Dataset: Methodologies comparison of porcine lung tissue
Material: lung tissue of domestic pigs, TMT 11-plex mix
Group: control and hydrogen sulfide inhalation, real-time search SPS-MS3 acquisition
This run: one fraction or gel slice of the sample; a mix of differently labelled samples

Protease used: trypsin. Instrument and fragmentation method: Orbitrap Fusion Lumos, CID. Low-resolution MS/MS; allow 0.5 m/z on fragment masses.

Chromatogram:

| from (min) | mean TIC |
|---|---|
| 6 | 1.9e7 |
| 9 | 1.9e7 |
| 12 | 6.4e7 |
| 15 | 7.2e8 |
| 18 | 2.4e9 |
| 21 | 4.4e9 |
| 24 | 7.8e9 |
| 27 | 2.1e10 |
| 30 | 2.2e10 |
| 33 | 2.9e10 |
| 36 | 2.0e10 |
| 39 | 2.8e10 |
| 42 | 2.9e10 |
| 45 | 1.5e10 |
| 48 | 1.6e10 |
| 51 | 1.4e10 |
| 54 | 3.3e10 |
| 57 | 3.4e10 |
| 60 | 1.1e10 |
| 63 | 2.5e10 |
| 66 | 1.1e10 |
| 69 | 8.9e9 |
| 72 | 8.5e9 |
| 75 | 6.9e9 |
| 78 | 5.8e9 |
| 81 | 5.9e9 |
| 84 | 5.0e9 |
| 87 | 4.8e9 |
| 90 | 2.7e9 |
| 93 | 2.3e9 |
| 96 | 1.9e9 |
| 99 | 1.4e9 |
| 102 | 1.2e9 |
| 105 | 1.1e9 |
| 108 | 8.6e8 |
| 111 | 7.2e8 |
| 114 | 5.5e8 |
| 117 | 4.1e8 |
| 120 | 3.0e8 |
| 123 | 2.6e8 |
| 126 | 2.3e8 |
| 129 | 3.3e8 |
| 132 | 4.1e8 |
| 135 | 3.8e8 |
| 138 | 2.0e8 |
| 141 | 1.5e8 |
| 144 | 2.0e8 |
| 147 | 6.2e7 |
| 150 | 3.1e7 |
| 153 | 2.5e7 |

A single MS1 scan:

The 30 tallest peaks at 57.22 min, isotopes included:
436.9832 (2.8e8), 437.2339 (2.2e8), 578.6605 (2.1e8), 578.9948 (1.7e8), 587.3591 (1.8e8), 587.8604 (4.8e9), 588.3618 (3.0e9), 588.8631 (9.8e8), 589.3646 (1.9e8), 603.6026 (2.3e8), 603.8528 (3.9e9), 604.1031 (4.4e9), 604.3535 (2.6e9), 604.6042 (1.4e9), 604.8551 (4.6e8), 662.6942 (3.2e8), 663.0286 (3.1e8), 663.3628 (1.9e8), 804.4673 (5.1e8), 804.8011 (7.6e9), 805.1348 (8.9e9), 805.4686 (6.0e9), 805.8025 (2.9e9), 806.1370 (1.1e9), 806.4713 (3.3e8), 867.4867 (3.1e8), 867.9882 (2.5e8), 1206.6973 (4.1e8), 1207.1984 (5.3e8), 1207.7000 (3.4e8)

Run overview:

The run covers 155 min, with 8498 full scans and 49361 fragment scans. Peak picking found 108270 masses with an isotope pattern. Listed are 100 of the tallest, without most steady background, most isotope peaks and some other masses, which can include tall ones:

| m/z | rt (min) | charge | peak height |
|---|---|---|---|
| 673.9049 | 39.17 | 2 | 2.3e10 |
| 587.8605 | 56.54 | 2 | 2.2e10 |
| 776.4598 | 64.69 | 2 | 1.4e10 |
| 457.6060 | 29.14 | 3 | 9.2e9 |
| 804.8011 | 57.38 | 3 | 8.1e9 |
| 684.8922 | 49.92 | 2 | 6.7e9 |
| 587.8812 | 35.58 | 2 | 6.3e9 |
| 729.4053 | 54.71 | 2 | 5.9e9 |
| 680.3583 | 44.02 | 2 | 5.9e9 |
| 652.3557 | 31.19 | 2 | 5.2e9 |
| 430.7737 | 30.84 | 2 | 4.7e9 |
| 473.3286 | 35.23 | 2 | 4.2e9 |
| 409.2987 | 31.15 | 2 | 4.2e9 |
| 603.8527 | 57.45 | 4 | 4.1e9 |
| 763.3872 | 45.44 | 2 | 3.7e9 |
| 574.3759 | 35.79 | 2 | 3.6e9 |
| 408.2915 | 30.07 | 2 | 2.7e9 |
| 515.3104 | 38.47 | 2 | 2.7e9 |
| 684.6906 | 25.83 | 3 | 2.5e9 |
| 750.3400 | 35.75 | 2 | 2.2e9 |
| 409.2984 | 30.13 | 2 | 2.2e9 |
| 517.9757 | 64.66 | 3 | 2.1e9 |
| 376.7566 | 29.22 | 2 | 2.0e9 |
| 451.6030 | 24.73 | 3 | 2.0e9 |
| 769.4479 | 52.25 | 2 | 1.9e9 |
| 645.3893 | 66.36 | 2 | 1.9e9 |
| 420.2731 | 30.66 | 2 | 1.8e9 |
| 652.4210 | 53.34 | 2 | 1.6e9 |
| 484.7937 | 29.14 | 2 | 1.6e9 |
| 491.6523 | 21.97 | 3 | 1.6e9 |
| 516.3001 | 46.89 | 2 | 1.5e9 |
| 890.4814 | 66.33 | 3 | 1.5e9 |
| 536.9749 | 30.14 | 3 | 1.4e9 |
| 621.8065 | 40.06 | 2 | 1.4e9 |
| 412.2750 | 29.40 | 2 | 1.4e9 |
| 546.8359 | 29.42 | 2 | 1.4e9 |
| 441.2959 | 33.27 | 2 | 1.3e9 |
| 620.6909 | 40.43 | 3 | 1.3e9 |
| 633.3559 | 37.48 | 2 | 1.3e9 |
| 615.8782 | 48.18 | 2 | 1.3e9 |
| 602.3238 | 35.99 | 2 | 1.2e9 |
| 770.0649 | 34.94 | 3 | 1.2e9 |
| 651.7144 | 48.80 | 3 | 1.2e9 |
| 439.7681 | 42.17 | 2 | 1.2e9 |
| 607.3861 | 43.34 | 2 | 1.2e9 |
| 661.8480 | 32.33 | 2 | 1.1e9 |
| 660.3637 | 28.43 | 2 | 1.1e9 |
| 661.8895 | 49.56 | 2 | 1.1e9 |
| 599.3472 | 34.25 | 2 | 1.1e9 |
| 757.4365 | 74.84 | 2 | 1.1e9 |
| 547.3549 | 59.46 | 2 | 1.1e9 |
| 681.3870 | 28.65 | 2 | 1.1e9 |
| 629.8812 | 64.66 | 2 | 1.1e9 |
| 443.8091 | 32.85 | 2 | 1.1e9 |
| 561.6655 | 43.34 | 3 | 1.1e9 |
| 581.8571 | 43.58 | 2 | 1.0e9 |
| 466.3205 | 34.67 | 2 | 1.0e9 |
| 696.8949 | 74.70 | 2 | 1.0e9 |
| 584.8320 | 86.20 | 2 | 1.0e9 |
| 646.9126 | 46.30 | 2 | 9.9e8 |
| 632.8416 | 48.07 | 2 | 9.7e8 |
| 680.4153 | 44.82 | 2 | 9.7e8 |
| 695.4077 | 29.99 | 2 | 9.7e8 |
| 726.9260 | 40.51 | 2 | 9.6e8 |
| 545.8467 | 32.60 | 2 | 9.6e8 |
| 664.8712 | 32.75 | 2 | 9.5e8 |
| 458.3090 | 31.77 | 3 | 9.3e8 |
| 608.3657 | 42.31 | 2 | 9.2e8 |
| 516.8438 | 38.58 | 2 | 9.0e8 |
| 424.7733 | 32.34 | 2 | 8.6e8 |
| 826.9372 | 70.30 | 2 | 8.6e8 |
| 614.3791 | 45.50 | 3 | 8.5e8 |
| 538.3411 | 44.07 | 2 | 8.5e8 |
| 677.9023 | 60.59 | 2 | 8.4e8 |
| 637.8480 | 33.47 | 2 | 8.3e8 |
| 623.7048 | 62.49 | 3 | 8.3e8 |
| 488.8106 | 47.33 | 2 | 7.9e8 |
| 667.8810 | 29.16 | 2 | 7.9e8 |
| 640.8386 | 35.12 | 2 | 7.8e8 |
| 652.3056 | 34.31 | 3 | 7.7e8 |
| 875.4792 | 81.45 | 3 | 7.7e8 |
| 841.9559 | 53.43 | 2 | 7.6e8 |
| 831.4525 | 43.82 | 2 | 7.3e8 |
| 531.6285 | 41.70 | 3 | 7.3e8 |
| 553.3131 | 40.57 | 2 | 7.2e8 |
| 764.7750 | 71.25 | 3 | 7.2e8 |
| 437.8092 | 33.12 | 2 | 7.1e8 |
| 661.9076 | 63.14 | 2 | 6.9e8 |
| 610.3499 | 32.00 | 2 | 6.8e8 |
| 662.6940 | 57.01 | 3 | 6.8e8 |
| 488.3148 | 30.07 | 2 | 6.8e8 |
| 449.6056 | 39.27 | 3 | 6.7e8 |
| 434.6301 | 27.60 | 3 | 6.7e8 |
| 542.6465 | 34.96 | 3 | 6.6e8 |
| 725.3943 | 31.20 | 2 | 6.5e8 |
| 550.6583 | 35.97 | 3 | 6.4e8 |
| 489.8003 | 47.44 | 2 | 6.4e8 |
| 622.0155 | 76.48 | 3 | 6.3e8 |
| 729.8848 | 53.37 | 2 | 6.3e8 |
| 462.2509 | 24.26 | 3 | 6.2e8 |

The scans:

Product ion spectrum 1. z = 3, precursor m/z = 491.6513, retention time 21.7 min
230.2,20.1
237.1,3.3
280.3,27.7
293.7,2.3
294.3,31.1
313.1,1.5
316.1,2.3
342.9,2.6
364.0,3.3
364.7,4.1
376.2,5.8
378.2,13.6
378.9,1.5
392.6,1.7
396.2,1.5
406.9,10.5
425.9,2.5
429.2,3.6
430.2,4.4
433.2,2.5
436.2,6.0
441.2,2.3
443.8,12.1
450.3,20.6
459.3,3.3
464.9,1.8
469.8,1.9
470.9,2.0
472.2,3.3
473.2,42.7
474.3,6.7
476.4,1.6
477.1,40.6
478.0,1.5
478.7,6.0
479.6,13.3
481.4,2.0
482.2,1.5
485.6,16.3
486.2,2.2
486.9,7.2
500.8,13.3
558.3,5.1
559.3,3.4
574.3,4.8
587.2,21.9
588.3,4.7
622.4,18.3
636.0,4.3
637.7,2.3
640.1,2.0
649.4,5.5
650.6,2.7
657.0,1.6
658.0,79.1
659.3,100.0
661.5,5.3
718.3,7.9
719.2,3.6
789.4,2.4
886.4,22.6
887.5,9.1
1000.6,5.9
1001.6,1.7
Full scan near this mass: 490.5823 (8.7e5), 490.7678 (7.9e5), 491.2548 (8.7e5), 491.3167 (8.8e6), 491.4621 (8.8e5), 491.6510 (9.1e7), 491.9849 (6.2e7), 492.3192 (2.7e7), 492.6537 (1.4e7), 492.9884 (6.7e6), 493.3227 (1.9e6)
Proposed peptide: [TMT6plex]-K[TMT6plex]PAGSTPK[TMT6plex], 99%
Peak labels:
- y2, 473.2
- b1(2+), 294.3
- y7, 886.4
- b1, 587.2
- b5(2+), 450.3
- parent-H2O(3+), 485.6
- b3(2+), 378.2
- b6(2+), 500.8
- y7(2+), 443.8
- b4(2+), 406.9
- y7+i, 887.5
- y5, 718.3
- y2+i, 474.3
- b6, 1000.6
- y1, 376.2
- y3, 574.3
- b1+i, 588.3
- y5+i, 719.2
- y2(2+), 237.1
- y6, 789.4
- b6+i, 1001.6

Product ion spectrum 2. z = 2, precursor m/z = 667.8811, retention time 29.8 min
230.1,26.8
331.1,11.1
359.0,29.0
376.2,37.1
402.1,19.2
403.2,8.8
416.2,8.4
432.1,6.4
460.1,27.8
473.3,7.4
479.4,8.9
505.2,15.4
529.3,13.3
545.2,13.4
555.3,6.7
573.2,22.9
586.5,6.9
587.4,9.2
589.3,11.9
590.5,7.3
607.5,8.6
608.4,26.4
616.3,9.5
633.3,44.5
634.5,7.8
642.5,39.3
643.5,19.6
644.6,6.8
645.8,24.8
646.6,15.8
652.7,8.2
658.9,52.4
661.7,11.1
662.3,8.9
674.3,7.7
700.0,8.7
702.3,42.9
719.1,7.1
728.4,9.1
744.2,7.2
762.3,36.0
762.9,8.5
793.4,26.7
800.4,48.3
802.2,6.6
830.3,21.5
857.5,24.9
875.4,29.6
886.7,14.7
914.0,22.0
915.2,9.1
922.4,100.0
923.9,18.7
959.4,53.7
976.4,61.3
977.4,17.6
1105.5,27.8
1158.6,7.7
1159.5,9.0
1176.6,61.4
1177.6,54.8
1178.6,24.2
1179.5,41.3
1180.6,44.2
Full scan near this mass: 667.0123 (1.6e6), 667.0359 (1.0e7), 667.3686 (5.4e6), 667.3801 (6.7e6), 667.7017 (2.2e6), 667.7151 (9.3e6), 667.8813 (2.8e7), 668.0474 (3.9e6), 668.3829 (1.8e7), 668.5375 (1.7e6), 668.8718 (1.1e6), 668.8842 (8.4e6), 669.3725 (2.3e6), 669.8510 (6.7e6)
Proposed peptide: [TMT6plex]-ETIEQEK[TMT6plex], 99%
Peak labels:
- y6, 976.4
- b6, 959.4
- parent-H2O(2+), 658.9
- y3, 633.3
- b4, 702.3
- y1, 376.2
- y4, 762.3
- y5, 875.4
- b1, 359.0
- b2, 460.1
- b3, 573.2
- b5, 830.3
- y6+i, 977.4
- y2, 505.2
- a1, 331.1
- y3-NH3, 616.3
- y3+i, 634.5
- a4, 674.3
- y4-H2O, 744.2
- b3-H2O, 555.3
- a2, 432.1

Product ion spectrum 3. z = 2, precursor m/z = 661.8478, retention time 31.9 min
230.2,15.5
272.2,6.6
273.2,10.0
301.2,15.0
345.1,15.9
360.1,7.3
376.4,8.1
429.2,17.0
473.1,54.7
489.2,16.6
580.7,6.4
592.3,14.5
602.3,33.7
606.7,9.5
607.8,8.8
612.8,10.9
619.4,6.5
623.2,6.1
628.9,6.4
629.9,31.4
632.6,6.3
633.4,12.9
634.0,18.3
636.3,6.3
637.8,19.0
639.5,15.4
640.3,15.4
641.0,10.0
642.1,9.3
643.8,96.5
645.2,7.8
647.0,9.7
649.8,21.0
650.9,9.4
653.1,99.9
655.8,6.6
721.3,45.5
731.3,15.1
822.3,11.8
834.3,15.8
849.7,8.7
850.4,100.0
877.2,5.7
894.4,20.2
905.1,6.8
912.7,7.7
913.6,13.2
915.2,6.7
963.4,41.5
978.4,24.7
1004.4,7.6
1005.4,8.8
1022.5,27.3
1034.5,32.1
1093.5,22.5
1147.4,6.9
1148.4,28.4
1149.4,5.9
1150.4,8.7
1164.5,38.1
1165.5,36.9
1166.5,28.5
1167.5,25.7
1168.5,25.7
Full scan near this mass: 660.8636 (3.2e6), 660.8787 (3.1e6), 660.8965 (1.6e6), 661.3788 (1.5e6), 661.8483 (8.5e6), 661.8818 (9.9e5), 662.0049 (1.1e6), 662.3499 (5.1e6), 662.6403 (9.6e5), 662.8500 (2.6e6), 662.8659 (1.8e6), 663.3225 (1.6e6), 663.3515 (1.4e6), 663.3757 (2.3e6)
Proposed peptide: [TMT6plex]-AQYEEIANR, 99%
Peak labels:
- b5, 850.4
- parent-H2O(2+), 653.1
- y4, 473.1
- b4, 721.3
- b6, 963.4
- y5, 602.3
- b7, 1034.5
- b8, 1148.4
- y8, 1022.5
- y7, 894.4
- b2, 429.2
- y6, 731.3
- b1, 301.2
- b3, 592.3
- a1, 273.2
- y8-NH3, 1005.4
- y8-H2O, 1004.4
- y3, 360.1
- y2-NH3, 272.2
- b8+i, 1149.4

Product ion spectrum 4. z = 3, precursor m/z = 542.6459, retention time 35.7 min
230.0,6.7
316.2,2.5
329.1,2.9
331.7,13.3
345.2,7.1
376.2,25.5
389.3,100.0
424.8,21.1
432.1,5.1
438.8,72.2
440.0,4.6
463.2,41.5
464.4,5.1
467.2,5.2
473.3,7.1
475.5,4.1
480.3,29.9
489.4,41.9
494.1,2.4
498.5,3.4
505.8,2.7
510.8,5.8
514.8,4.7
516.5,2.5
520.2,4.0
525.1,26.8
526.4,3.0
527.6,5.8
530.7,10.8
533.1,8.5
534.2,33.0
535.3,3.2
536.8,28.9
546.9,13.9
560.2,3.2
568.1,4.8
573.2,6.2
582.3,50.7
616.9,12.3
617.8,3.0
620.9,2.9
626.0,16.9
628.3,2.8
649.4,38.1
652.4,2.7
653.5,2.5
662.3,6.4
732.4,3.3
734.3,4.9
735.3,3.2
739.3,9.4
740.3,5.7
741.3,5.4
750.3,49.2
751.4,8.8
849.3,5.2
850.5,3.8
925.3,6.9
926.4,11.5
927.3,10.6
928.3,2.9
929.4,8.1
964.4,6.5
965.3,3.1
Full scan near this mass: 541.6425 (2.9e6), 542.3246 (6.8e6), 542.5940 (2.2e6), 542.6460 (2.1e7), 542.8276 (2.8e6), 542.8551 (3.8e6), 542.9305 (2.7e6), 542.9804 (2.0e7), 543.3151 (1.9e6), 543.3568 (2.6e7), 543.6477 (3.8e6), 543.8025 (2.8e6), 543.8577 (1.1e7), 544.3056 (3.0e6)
Proposed peptide: [TMT6plex]-VPVHDVTDASK[TMT6plex], 99%
Peak labels:
- b5(2+), 389.3
- b6(2+), 438.8
- b9(2+), 582.3
- y5, 750.3
- b7(2+), 489.4
- y2, 463.2
- y10(2+) or y4, 649.4
- y3, 534.2
- b7-H2O(2+), 480.3
- parent-H2O(3+), 536.8
- y1, 376.2
- b10(2+), 626.0
- b8(2+), 546.9
- b4(2+), 331.7
- b10-H2O(2+), 616.9
- y5+i, 751.4
- y7, 964.4
- b4, 662.3
- y2+i, 464.4
- y3+i, 535.3
- y7+i, 965.3
- b1, 329.1

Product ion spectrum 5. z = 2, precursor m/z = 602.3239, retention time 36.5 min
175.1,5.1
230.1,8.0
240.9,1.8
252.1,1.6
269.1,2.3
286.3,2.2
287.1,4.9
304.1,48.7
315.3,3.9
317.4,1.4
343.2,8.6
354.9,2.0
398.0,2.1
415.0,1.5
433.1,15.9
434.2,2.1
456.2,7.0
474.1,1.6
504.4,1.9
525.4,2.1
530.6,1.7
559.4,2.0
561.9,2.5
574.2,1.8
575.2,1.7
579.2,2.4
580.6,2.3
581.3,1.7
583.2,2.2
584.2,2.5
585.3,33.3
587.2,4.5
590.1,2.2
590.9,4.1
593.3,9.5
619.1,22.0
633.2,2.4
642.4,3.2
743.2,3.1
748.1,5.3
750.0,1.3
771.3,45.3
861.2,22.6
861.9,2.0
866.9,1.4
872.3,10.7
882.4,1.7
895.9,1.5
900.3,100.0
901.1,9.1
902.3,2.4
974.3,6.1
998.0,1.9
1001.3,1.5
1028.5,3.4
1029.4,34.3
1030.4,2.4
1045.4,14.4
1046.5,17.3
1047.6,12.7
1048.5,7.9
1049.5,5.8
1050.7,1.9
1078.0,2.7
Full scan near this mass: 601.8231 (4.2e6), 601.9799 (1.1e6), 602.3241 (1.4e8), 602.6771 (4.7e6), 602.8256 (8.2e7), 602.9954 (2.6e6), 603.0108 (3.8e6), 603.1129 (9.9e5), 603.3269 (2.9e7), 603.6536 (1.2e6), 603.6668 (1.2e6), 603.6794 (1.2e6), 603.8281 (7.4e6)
Proposed peptide: [TMT6plex]-LLEGEEER, 99%
Peak labels:
- b6, 900.3
- y2, 304.1
- b5, 771.3
- b7, 1029.4
- b3, 585.3
- y7, 861.2
- y5, 619.1
- y3, 433.1
- a6, 872.3
- parent-H2O(2+), 593.3
- b1, 343.2
- b2, 456.2
- y6, 748.1
- y1, 175.1
- y2-NH3, 287.1
- a1, 315.3
- b4, 642.4
- b7+i, 1030.4
- y3+i, 434.2

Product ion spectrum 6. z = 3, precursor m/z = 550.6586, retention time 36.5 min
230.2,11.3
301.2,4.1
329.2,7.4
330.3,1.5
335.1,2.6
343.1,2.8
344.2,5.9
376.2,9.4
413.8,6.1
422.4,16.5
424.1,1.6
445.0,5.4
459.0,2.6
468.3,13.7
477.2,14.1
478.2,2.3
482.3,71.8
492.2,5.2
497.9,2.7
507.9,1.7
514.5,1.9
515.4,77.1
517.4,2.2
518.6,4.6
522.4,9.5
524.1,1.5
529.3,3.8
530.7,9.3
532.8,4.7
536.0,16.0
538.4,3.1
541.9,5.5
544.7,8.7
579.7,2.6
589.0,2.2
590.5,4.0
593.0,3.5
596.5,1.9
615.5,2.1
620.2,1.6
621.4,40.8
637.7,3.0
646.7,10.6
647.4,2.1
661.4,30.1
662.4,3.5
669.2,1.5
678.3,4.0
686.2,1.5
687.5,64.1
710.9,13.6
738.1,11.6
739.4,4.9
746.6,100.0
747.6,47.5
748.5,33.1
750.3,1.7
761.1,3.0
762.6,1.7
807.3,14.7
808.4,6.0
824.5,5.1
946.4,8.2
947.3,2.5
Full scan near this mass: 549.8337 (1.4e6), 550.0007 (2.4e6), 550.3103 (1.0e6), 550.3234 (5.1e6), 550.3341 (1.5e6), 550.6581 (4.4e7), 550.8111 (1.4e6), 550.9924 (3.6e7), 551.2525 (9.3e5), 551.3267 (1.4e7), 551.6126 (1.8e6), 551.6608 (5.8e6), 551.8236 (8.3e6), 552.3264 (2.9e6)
Proposed peptide: [TMT6plex]-VYEGERPLTK[TMT6plex], 99%
Peak labels:
- y7(2+), 515.4
- b6(2+), 482.3
- y4, 687.5
- b3, 621.4
- y9(2+), 661.4
- y5(2+), 422.4
- b5, 807.3
- y2, 477.2
- y1, 376.2
- b7(2+), 530.7
- parent-H2O(3+), 544.7
- b1, 329.2
- b5+i, 808.4
- b2, 492.2
- a1, 301.2
- b4, 678.3
- y3, 590.5
- y8(2+), 579.7
- y2+i, 478.2

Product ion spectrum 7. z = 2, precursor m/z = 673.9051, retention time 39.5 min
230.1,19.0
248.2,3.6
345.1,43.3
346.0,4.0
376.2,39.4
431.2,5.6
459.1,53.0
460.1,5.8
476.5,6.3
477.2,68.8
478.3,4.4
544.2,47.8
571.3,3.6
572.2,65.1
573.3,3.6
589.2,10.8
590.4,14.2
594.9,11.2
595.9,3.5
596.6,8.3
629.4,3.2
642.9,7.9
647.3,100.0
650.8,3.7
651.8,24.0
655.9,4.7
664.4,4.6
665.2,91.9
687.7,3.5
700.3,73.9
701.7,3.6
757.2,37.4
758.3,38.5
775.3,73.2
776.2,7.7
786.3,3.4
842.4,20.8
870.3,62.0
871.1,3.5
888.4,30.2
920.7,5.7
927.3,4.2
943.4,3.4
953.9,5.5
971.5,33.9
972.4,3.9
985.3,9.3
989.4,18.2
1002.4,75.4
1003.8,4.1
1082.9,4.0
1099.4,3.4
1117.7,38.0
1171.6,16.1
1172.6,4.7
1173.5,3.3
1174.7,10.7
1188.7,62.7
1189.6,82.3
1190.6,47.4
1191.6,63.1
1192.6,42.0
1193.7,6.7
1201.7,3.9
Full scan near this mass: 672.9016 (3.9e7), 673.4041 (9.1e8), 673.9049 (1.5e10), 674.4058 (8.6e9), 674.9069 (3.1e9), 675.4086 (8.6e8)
Proposed peptide: [TMT6plex]-DNIQGITK[TMT6plex], 99%
Peak labels:
- y4, 647.3
- y7, 1002.4
- b4, 700.3
- y5, 775.3
- y2, 477.2
- b3, 572.2
- b6, 870.3
- b2, 459.1
- a3, 544.2
- b1, 345.1
- y1, 376.2
- b5, 757.2
- b7, 971.5
- y6, 888.4
- a6, 842.4
- y3, 590.4
- y5+i, 776.2
- a2, 431.2
- y2+i, 478.3
- b7+i, 972.4
- a7, 943.4
- y4-H2O, 629.4

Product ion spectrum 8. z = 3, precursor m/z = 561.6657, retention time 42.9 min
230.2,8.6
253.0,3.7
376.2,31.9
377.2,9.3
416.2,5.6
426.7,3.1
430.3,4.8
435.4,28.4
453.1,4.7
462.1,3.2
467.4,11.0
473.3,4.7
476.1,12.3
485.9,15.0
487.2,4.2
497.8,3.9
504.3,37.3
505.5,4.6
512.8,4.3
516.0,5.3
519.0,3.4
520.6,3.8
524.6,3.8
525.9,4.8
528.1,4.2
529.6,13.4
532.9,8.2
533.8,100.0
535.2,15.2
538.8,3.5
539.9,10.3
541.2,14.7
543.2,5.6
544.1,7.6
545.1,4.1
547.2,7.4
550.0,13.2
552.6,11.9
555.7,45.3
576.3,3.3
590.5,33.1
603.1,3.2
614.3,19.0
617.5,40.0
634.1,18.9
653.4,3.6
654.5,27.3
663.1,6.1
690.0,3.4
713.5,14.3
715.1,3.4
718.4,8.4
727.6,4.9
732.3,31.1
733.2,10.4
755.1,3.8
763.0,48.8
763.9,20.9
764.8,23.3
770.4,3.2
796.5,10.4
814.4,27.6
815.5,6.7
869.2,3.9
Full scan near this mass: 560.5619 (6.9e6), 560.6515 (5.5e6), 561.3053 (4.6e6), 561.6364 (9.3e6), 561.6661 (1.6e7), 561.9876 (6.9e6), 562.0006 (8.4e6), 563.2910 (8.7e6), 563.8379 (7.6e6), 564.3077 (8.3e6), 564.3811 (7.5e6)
Proposed peptide: [TMT6plex]-GVVEVTHDLQK[TMT6plex], 99%
Peak labels:
- b8(2+), 533.8
- parent-H2O(3+), 555.7
- y3, 617.5
- y2, 504.3
- b9(2+), 590.5
- y1, 376.2
- y4, 732.3
- y5(2+), 435.4
- b6, 814.4
- b10(2+), 654.5
- b4, 614.3
- y7(2+), 535.2
- y6(2+), 485.9
- b5, 713.5
- b7(2+), 476.1
- b3-H2O or b7-H2O(2+), 467.4
- b6-H2O, 796.5
- y4+i, 733.2
- y1+i, 377.2
- b6+i, 815.5
- y2-NH3, 487.2

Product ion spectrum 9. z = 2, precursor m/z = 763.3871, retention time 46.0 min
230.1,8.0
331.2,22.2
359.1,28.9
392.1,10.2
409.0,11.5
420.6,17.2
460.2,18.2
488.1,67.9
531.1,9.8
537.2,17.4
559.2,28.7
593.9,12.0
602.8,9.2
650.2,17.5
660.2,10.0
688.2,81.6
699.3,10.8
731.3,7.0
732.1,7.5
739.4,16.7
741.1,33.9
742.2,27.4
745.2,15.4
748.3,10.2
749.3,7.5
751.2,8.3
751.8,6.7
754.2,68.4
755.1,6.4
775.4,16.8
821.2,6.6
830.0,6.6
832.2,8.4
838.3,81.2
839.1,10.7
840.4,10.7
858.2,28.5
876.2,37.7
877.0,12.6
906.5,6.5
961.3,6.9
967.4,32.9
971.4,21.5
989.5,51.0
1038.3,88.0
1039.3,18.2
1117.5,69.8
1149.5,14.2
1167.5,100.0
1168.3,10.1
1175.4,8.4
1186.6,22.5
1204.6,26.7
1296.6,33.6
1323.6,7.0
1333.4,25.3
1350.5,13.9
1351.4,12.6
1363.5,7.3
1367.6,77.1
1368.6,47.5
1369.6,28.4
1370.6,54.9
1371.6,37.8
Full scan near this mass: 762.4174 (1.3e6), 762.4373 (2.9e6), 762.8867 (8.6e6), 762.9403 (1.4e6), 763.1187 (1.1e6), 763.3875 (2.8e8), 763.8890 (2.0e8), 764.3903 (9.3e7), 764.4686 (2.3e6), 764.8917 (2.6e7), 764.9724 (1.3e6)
Proposed peptide: [TMT6plex]-EEAESTLQSFR, 99%
Peak labels:
- y10, 1167.5
- y9, 1038.3
- b4, 688.2
- y7, 838.3
- b8, 1117.5
- parent-H2O(2+), 754.2
- b2, 488.1
- b7, 989.5
- b6, 876.2
- y8, 967.4
- b1, 359.1
- b3, 559.2
- b6-H2O, 858.2
- b9, 1204.6
- b10-H2O, 1333.4
- a1, 331.2
- b7-H2O, 971.4
- a2, 460.2
- y9+i, 1039.3
- y5, 650.2
- y4, 537.2
- b5, 775.4
- y10-H2O, 1149.5
- b6+i, 877.0
- y3, 409.0
- y7+i, 839.1
- y3-NH3, 392.1
- y10+i, 1168.3
- a4, 660.2
- a3, 531.1
- y6, 751.2
- a10, 1323.6
- a7, 961.3
- y7-NH3, 821.2

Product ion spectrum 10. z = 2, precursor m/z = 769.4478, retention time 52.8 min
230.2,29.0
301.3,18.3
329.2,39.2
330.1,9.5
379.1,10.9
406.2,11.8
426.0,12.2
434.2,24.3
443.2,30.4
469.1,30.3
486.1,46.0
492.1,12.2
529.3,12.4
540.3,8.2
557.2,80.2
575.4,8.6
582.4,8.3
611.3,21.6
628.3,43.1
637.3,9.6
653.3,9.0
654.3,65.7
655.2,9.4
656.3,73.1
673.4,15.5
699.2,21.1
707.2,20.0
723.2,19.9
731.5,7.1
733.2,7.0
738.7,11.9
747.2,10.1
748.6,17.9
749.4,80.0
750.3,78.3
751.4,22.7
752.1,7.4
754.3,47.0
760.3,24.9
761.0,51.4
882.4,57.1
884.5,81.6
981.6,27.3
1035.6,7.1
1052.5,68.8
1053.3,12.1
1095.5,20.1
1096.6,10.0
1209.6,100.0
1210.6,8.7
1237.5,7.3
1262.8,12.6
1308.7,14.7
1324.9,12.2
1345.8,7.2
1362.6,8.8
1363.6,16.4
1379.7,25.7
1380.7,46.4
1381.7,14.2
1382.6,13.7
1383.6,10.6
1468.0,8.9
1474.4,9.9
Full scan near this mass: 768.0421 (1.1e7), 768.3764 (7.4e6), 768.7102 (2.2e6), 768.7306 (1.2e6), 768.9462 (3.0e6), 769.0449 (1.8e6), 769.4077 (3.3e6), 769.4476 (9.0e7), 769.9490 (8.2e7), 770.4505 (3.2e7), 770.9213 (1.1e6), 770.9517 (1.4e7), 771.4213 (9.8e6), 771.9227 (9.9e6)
Proposed peptide: [TMT6plex]-VNNVDLPAPITR, 99%
Peak labels:
- y11, 1209.6
- b6, 884.5
- y5 or b3, 557.2
- b4, 656.3
- b8, 1052.5
- y6, 654.3
- y8, 882.4
- b5-NH3, 754.3
- y4, 486.1
- a4, 628.3
- b1, 329.2
- b2, 443.2
- y9 or b7, 981.6
- parent-H2O(2+), 760.3
- y10, 1095.5
- a1, 301.3
- b11, 1363.6
- a3, 529.3
- b2-NH3, 426.0
- y10+i, 1096.6
- y6-NH3, 637.3
- y6+i, 655.2
- y11+i, 1210.6
- b3-NH3 or y5-NH3, 540.3
- b11-H2O, 1345.8
- b8-NH3, 1035.6

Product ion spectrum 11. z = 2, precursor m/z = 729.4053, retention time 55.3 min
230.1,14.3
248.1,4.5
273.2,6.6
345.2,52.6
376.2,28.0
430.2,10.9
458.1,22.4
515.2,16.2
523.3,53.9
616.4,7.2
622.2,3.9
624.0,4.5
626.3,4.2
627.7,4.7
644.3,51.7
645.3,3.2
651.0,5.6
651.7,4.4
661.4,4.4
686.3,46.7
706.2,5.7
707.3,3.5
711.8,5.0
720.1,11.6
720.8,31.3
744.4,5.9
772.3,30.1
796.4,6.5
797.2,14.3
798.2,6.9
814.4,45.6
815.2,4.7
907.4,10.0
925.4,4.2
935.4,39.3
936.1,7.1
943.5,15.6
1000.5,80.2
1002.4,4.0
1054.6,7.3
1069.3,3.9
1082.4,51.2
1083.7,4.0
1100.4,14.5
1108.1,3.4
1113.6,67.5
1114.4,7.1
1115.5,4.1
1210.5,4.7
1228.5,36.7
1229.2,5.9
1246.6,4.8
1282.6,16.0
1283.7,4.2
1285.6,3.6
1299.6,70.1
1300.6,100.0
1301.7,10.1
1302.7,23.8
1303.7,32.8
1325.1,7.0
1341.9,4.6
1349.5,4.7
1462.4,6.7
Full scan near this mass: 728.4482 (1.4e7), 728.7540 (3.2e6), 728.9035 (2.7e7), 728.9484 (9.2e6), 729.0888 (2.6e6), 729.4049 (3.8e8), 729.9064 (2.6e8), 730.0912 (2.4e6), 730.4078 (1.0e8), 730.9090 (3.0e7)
Proposed peptide: [TMT6plex]-DLGEQYFK[TMT6plex], 99%
Peak labels:
- y6, 1000.5
- y7, 1113.6
- y2, 523.3
- b1, 345.2
- b4, 644.3
- b7, 1082.4
- y3, 686.3
- y4, 814.4
- b6, 935.4
- parent-H2O(2+), 720.8
- b5, 772.3
- y1, 376.2
- b2, 458.1
- b3, 515.2
- y5, 943.5
- a2, 430.2
- a6, 907.4
- a7, 1054.6
- y7+i, 1114.4
- y4-H2O, 796.4
- a5, 744.4
- y4+i, 815.2
- y5-H2O, 925.4
- b4-H2O, 626.3
- b4+i, 645.3

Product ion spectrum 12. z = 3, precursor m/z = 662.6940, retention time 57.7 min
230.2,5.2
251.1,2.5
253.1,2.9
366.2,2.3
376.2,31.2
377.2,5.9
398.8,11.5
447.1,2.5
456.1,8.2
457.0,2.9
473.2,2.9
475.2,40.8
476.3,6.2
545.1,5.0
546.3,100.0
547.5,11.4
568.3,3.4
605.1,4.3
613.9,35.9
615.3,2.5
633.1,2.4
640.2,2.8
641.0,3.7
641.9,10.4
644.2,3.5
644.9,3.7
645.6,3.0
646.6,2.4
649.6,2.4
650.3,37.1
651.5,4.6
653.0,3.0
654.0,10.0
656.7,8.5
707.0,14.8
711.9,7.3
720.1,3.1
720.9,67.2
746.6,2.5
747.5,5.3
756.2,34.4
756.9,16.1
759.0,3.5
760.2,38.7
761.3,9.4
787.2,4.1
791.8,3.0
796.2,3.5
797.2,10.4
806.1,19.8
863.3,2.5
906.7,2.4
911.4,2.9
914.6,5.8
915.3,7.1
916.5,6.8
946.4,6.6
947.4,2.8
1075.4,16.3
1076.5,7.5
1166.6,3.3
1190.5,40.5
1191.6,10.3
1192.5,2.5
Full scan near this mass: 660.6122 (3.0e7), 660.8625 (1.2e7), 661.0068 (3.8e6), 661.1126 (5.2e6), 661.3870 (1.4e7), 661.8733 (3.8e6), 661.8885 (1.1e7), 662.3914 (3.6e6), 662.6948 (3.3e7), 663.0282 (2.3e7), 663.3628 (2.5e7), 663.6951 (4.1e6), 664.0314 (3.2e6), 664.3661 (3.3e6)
Proposed peptide: [TMT6plex]-SLTNDWEDHLAVK[TMT6plex], 99%
Peak labels:
- y3, 546.3
- b10(2+), 720.9
- y2, 475.2
- b8, 1190.5
- b5, 760.2
- y8(2+), 613.9
- b11(2+), 756.2
- y1, 376.2
- b12(2+), 806.1
- b7, 1075.4
- y5(2+), 398.8
- b12-H2O(2+) or b12-NH3(2+), 797.2
- b8+i, 1191.6
- b5+i, 761.3
- parent-H2O(3+), 656.7
- y6(2+), 456.1
- b7+i, 1076.5
- b6, 946.4
- y2+i, 476.3
- y1+i, 377.2
- y6, 911.4
- b6+i, 947.4

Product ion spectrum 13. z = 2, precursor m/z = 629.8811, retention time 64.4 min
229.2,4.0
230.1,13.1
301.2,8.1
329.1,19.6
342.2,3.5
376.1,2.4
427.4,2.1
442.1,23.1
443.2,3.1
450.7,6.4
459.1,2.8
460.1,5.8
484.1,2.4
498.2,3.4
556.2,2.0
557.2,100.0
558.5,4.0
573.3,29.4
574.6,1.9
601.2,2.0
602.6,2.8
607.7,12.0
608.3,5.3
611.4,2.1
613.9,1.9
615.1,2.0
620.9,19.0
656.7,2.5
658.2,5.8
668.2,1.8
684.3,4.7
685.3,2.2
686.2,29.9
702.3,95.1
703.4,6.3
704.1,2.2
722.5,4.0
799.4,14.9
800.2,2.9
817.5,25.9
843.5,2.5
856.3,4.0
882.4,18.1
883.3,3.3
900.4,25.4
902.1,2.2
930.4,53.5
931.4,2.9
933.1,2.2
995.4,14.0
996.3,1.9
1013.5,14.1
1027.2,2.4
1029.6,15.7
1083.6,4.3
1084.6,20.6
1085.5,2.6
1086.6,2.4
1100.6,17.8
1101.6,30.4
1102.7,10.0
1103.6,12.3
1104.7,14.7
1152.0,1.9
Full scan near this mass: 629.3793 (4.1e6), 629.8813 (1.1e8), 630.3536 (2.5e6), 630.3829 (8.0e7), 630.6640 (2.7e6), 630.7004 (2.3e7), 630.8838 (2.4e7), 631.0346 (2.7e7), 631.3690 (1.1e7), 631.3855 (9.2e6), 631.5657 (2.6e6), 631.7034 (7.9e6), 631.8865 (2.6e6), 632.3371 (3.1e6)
Proposed peptide: [TMT6plex]-VLDELTLAR, 99%
Peak labels:
- b3, 557.2
- y6, 702.3
- y8, 930.4
- b4, 686.2
- y5, 573.3
- y7, 817.5
- b6, 900.4
- b2 or y4-H2O, 442.1
- b8, 1084.6
- b1, 329.1
- parent-H2O(2+), 620.9
- b6-H2O, 882.4
- b5, 799.4
- b7, 1013.5
- b7-H2O, 995.4
- a1, 301.2
- y6+i, 703.4
- y4, 460.1
- y6-H2O, 684.3
- b6-H2O+i, 883.3
- y8+i, 931.4
- b8+i, 1085.5
- y5-NH3, 556.2
- b7-H2O+i, 996.3
- b4-H2O, 668.2

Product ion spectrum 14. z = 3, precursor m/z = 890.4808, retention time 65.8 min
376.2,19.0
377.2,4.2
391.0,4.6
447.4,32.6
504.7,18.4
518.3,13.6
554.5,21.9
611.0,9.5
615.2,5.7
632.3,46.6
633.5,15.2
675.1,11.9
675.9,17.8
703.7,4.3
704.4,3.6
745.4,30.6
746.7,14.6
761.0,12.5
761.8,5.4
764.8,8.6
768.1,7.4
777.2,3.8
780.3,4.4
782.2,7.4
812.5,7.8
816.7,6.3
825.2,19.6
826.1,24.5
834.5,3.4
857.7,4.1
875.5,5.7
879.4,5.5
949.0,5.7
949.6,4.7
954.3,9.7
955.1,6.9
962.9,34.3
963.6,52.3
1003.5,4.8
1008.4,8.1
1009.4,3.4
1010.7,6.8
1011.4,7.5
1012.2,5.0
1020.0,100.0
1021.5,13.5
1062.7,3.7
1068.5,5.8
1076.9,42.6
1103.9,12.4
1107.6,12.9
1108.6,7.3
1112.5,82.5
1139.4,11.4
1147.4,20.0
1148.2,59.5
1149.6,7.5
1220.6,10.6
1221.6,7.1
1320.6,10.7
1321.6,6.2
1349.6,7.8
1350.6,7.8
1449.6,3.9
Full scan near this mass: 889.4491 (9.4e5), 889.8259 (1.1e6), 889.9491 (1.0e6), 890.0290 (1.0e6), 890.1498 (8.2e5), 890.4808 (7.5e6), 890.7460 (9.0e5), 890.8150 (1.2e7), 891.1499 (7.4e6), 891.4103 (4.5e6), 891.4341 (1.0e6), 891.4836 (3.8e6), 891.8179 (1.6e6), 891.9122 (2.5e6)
Proposed peptide: [TMT6plex]-LGEHNIDVLEGNEQFINAAK[TMT6plex], 99%
Peak labels:
- b16(2+), 1020.0
- b18(2+), 1112.5
- y4, 632.3
- b17(2+), 1076.9
- b15(2+), 962.9
- b6(2+) or y2, 447.4
- y5, 745.4
- b8(2+), 554.5
- b19(2+), 1147.4
- b13(2+), 825.2
- y1, 376.2
- b7(2+), 504.7
- y3, 518.3
- b8, 1107.6
- b12(2+), 761.0
- b10(2+), 675.1
- y10, 1320.6
- b9, 1220.6
- b15-H2O(2+) or b15-NH3(2+), 954.3
- b9(2+), 611.0
- b7, 1008.4
- b10, 1349.6
- b10+i, 1350.6
- y8, 1149.6
- b8+i, 1108.6
- b9+i, 1221.6
- b16-H2O(2+), 1010.7
- y10+i, 1321.6
- y4-NH3, 615.2
- y7-NH3, 1003.5
- b5, 780.3
- y1+i, 377.2
- y11, 1449.6
- b7+i, 1009.4

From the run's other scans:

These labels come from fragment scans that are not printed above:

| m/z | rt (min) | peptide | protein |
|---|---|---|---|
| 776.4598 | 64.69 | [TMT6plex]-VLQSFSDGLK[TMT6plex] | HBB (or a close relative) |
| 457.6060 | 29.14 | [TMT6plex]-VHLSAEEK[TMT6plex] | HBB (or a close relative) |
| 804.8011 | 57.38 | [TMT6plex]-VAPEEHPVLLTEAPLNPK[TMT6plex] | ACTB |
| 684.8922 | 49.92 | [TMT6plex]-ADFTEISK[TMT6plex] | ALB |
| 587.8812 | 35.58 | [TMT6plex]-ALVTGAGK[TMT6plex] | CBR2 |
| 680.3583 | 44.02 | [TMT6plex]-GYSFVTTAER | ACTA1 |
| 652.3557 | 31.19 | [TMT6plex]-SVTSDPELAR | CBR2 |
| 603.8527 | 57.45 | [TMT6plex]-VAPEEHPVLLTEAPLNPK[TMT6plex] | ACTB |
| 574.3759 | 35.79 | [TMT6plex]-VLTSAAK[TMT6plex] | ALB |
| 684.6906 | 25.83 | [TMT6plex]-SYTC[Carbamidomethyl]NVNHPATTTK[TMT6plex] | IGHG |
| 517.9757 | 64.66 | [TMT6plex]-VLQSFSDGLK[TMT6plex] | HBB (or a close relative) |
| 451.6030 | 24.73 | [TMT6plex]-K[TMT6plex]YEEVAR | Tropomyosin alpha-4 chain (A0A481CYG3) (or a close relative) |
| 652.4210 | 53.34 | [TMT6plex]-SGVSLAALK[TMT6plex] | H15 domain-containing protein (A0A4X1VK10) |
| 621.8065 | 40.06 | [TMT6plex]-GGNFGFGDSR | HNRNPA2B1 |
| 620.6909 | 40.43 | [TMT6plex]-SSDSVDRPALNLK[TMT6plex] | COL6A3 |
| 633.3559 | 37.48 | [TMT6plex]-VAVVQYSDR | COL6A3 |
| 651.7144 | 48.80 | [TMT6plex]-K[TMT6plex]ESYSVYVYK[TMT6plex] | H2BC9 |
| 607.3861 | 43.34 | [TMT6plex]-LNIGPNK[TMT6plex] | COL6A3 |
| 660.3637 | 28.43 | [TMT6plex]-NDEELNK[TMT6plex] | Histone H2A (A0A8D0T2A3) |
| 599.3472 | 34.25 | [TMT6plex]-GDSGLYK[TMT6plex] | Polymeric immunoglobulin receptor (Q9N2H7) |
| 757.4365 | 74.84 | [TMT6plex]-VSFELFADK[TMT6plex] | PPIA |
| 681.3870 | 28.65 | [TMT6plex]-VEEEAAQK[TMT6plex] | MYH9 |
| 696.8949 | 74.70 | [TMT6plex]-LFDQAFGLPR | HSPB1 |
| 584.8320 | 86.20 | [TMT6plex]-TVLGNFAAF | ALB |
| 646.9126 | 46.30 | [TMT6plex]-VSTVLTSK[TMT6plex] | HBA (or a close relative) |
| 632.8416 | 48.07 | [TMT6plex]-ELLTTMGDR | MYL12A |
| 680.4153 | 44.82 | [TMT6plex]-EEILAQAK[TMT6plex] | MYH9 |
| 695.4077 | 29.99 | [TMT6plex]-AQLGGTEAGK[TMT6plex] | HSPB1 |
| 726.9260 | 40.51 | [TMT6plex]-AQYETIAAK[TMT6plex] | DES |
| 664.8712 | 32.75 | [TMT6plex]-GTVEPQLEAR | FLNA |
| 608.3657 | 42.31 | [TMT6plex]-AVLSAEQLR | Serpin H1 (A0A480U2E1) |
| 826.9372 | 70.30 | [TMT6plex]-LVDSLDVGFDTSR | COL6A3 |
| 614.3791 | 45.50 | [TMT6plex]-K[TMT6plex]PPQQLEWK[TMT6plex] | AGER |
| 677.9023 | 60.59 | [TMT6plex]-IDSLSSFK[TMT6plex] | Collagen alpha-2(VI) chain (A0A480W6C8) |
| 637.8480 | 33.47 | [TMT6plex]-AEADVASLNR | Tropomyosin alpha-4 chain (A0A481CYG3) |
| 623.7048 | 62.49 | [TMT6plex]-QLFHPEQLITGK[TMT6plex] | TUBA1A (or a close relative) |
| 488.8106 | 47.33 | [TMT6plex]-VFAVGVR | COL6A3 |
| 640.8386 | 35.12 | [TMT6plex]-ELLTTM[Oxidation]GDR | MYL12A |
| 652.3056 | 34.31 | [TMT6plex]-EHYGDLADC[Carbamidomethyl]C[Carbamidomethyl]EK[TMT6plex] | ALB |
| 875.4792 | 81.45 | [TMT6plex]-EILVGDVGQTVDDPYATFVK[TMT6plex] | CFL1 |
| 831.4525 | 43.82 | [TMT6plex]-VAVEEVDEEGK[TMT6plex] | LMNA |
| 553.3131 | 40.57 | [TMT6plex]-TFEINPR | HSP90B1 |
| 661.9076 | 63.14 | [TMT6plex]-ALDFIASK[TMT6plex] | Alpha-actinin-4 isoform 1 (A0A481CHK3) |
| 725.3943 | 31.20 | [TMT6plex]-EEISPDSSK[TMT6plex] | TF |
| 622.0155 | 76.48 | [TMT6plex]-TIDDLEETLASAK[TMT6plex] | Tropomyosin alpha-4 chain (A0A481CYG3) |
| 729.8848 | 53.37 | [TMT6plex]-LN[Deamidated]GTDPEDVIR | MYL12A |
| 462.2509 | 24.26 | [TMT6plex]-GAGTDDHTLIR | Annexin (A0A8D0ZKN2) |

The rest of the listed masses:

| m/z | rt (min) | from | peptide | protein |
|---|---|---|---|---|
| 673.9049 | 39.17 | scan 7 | [TMT6plex]-DNIQGITK[TMT6plex] | Histone H4 (P62802) |
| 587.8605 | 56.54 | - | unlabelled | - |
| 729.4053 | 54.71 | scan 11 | [TMT6plex]-DLGEQYFK[TMT6plex] | ALB |
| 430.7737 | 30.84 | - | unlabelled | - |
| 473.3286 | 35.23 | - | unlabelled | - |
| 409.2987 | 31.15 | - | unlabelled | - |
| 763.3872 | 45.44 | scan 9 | [TMT6plex]-EEAESTLQSFR | VIM |
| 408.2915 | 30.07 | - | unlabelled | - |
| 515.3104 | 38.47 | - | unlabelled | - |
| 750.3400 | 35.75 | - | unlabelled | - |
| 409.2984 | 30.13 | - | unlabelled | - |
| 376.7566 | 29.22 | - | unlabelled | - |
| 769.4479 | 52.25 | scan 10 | [TMT6plex]-VNNVDLPAPITR | IGHG |
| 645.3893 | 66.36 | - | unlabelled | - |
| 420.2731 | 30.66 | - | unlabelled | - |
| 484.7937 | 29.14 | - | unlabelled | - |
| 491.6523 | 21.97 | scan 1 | [TMT6plex]-K[TMT6plex]PAGSTPK[TMT6plex] | a variant or close relative of H2BC9 |
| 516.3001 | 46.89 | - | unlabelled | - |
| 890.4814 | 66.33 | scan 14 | [TMT6plex]-LGEHNIDVLEGNEQFINAAK[TMT6plex] | Trypsin (P00761) |
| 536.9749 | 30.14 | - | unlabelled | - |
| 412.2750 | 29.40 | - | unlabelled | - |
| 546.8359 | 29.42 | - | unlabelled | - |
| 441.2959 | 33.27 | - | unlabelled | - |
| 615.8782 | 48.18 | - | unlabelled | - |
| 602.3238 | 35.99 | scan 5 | [TMT6plex]-LLEGEEER | LMNA |
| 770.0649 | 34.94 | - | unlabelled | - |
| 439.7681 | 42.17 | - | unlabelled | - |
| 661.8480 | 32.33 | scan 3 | [TMT6plex]-AQYEEIANR | KRT4 (or a close relative) |
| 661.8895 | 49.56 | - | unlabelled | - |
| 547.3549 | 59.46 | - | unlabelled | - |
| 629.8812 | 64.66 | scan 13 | [TMT6plex]-VLDELTLAR | Keratin, type I cytoskeletal 19 (A0A480IFL7) (or a close relative) |
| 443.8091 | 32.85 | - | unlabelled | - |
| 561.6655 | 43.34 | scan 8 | [TMT6plex]-GVVEVTHDLQK[TMT6plex] | Serpin H1 (A0A480U2E1) |
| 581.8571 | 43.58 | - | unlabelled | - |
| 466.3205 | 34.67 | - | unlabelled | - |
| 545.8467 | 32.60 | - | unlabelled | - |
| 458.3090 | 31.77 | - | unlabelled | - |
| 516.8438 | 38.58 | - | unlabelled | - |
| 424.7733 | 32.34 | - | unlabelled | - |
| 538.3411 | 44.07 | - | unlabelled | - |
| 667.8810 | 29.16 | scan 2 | [TMT6plex]-ETIEQEK[TMT6plex] | TMSB4 (or a close relative) |
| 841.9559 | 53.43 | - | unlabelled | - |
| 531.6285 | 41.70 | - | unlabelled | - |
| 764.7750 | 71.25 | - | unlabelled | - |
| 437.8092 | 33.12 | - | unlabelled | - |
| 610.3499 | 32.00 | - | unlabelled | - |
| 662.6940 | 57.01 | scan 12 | [TMT6plex]-SLTNDWEDHLAVK[TMT6plex] | HSP90AA1 |
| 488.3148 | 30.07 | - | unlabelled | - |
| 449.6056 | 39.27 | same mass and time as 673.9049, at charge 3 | [TMT6plex]-DNIQGITK[TMT6plex] | Histone H4 (P62802) |
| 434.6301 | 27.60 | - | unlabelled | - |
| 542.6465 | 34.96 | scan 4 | [TMT6plex]-VPVHDVTDASK[TMT6plex] | FLNA |
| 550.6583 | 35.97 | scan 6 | [TMT6plex]-VYEGERPLTK[TMT6plex] | Endoplasmic reticulum chaperone BIP (A0A4X1UFV5) |
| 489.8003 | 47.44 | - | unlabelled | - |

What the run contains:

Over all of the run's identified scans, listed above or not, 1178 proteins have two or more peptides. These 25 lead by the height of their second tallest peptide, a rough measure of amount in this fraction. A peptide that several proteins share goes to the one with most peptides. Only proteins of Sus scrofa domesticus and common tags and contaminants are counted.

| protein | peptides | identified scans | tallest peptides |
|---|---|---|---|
| Hemoglobin subunit beta (HBB, P02067) | 6 | 202 | 1.4e10 9.2e9 5.2e7 |
| Actin, cytoplasmic 1 (ACTB, Q6QAQ1) | 18 | 346 | 9.8e9 8.1e9 4.5e8 |
| Albumin (ALB, P08835) | 20 | 231 | 6.7e9 5.9e9 3.6e9 |
| Carbonyl reductase [NADPH] 2 (CBR2, Q29529) | 9 | 40 | 6.3e9 5.2e9 5.9e8 |
| IgG heavy chain (IGHG, L8AXK3) | 10 | 30 | 2.5e9 1.9e9 5.0e8 |
| Collagen alpha-3(VI) chain (COL6A3, A0A8D0XST9) | 43 | 191 | 1.3e9 1.3e9 1.2e9 |
| Vimentin (VIM, P02543) | 7 | 82 | 3.7e9 1.2e9 2.1e8 |
| Histone H2B (H2BC9, A0A8D0R4J0) | 12 | 78 | 1.6e9 1.2e9 3.8e8 |
| Myosin-9 (MYH9, A0A8D1E3F8) | 19 | 58 | 1.1e9 9.7e8 4.3e8 |
| Myosin light chain 12A (MYL12A, F2Z5V6) | 9 | 34 | 1.2e9 9.7e8 6.3e8 |
| Heat shock protein beta-1 (HSPB1, Q5S1U1) | 3 | 6 | 1.0e9 9.7e8 4.4e7 |
| Desmin (DES, P02540) | 9 | 50 | 1.1e9 9.6e8 5.4e8 |
| Serpin H1 (A0A480U2E1) | 6 | 9 | 1.1e9 9.2e8 1.2e7 |
| Tropomyosin alpha-4 chain (A0A481CYG3) | 7 | 28 | 2.0e9 8.3e8 6.3e8 |
| Prelamin-A/C (LMNA, Q3ZD69) | 12 | 28 | 1.2e9 7.3e8 3.8e8 |
| Filamin A, alpha (FLNA, A0A0B8RSX6) | 27 | 104 | 9.5e8 6.6e8 4.7e8 |
| Collagen alpha-2(VI) chain (A0A480W6C8) | 13 | 24 | 8.4e8 5.6e8 2.0e8 |
| Tubulin beta chain (TUBB, Q767L7) (or a close relative) | 11 | 24 | 6.7e8 5.6e8 9.2e7 |
| Keratin, type II cytoskeletal 8 (KRT4, A0A8D0U081) | 7 | 24 | 1.1e9 5.4e8 4.5e8 |
| Alpha2 chain of type I collagen (COL1A2, A0A1S7J1Y9) | 10 | 13 | 7.6e8 5.3e8 5.2e8 |
| Heterogeneous nuclear ribonucleoproteins A2/B1 (HNRNPA2B1, A0A8D1R1L4) | 2 | 3 | 1.4e9 5.0e8 |
| Profilin (PFN1, F1RFY1) | 4 | 35 | 5.5e8 4.7e8 1.7e8 |
| Serotransferrin (TF, P09571) | 12 | 68 | 6.5e8 4.3e8 1.6e8 |
| Protein-glutamine gamma-glutamyltransferase 2 (TGM2, A0A0B8RZZ6) | 13 | 80 | 4.9e8 4.2e8 2.8e8 |
| Tyrosine 3-monooxygenase/tryptophan 5-monooxygenase activation protein, beta (YWHAB, A0A0B8RVD2) | 9 | 32 | 1.1e9 4.2e8 2.5e8 |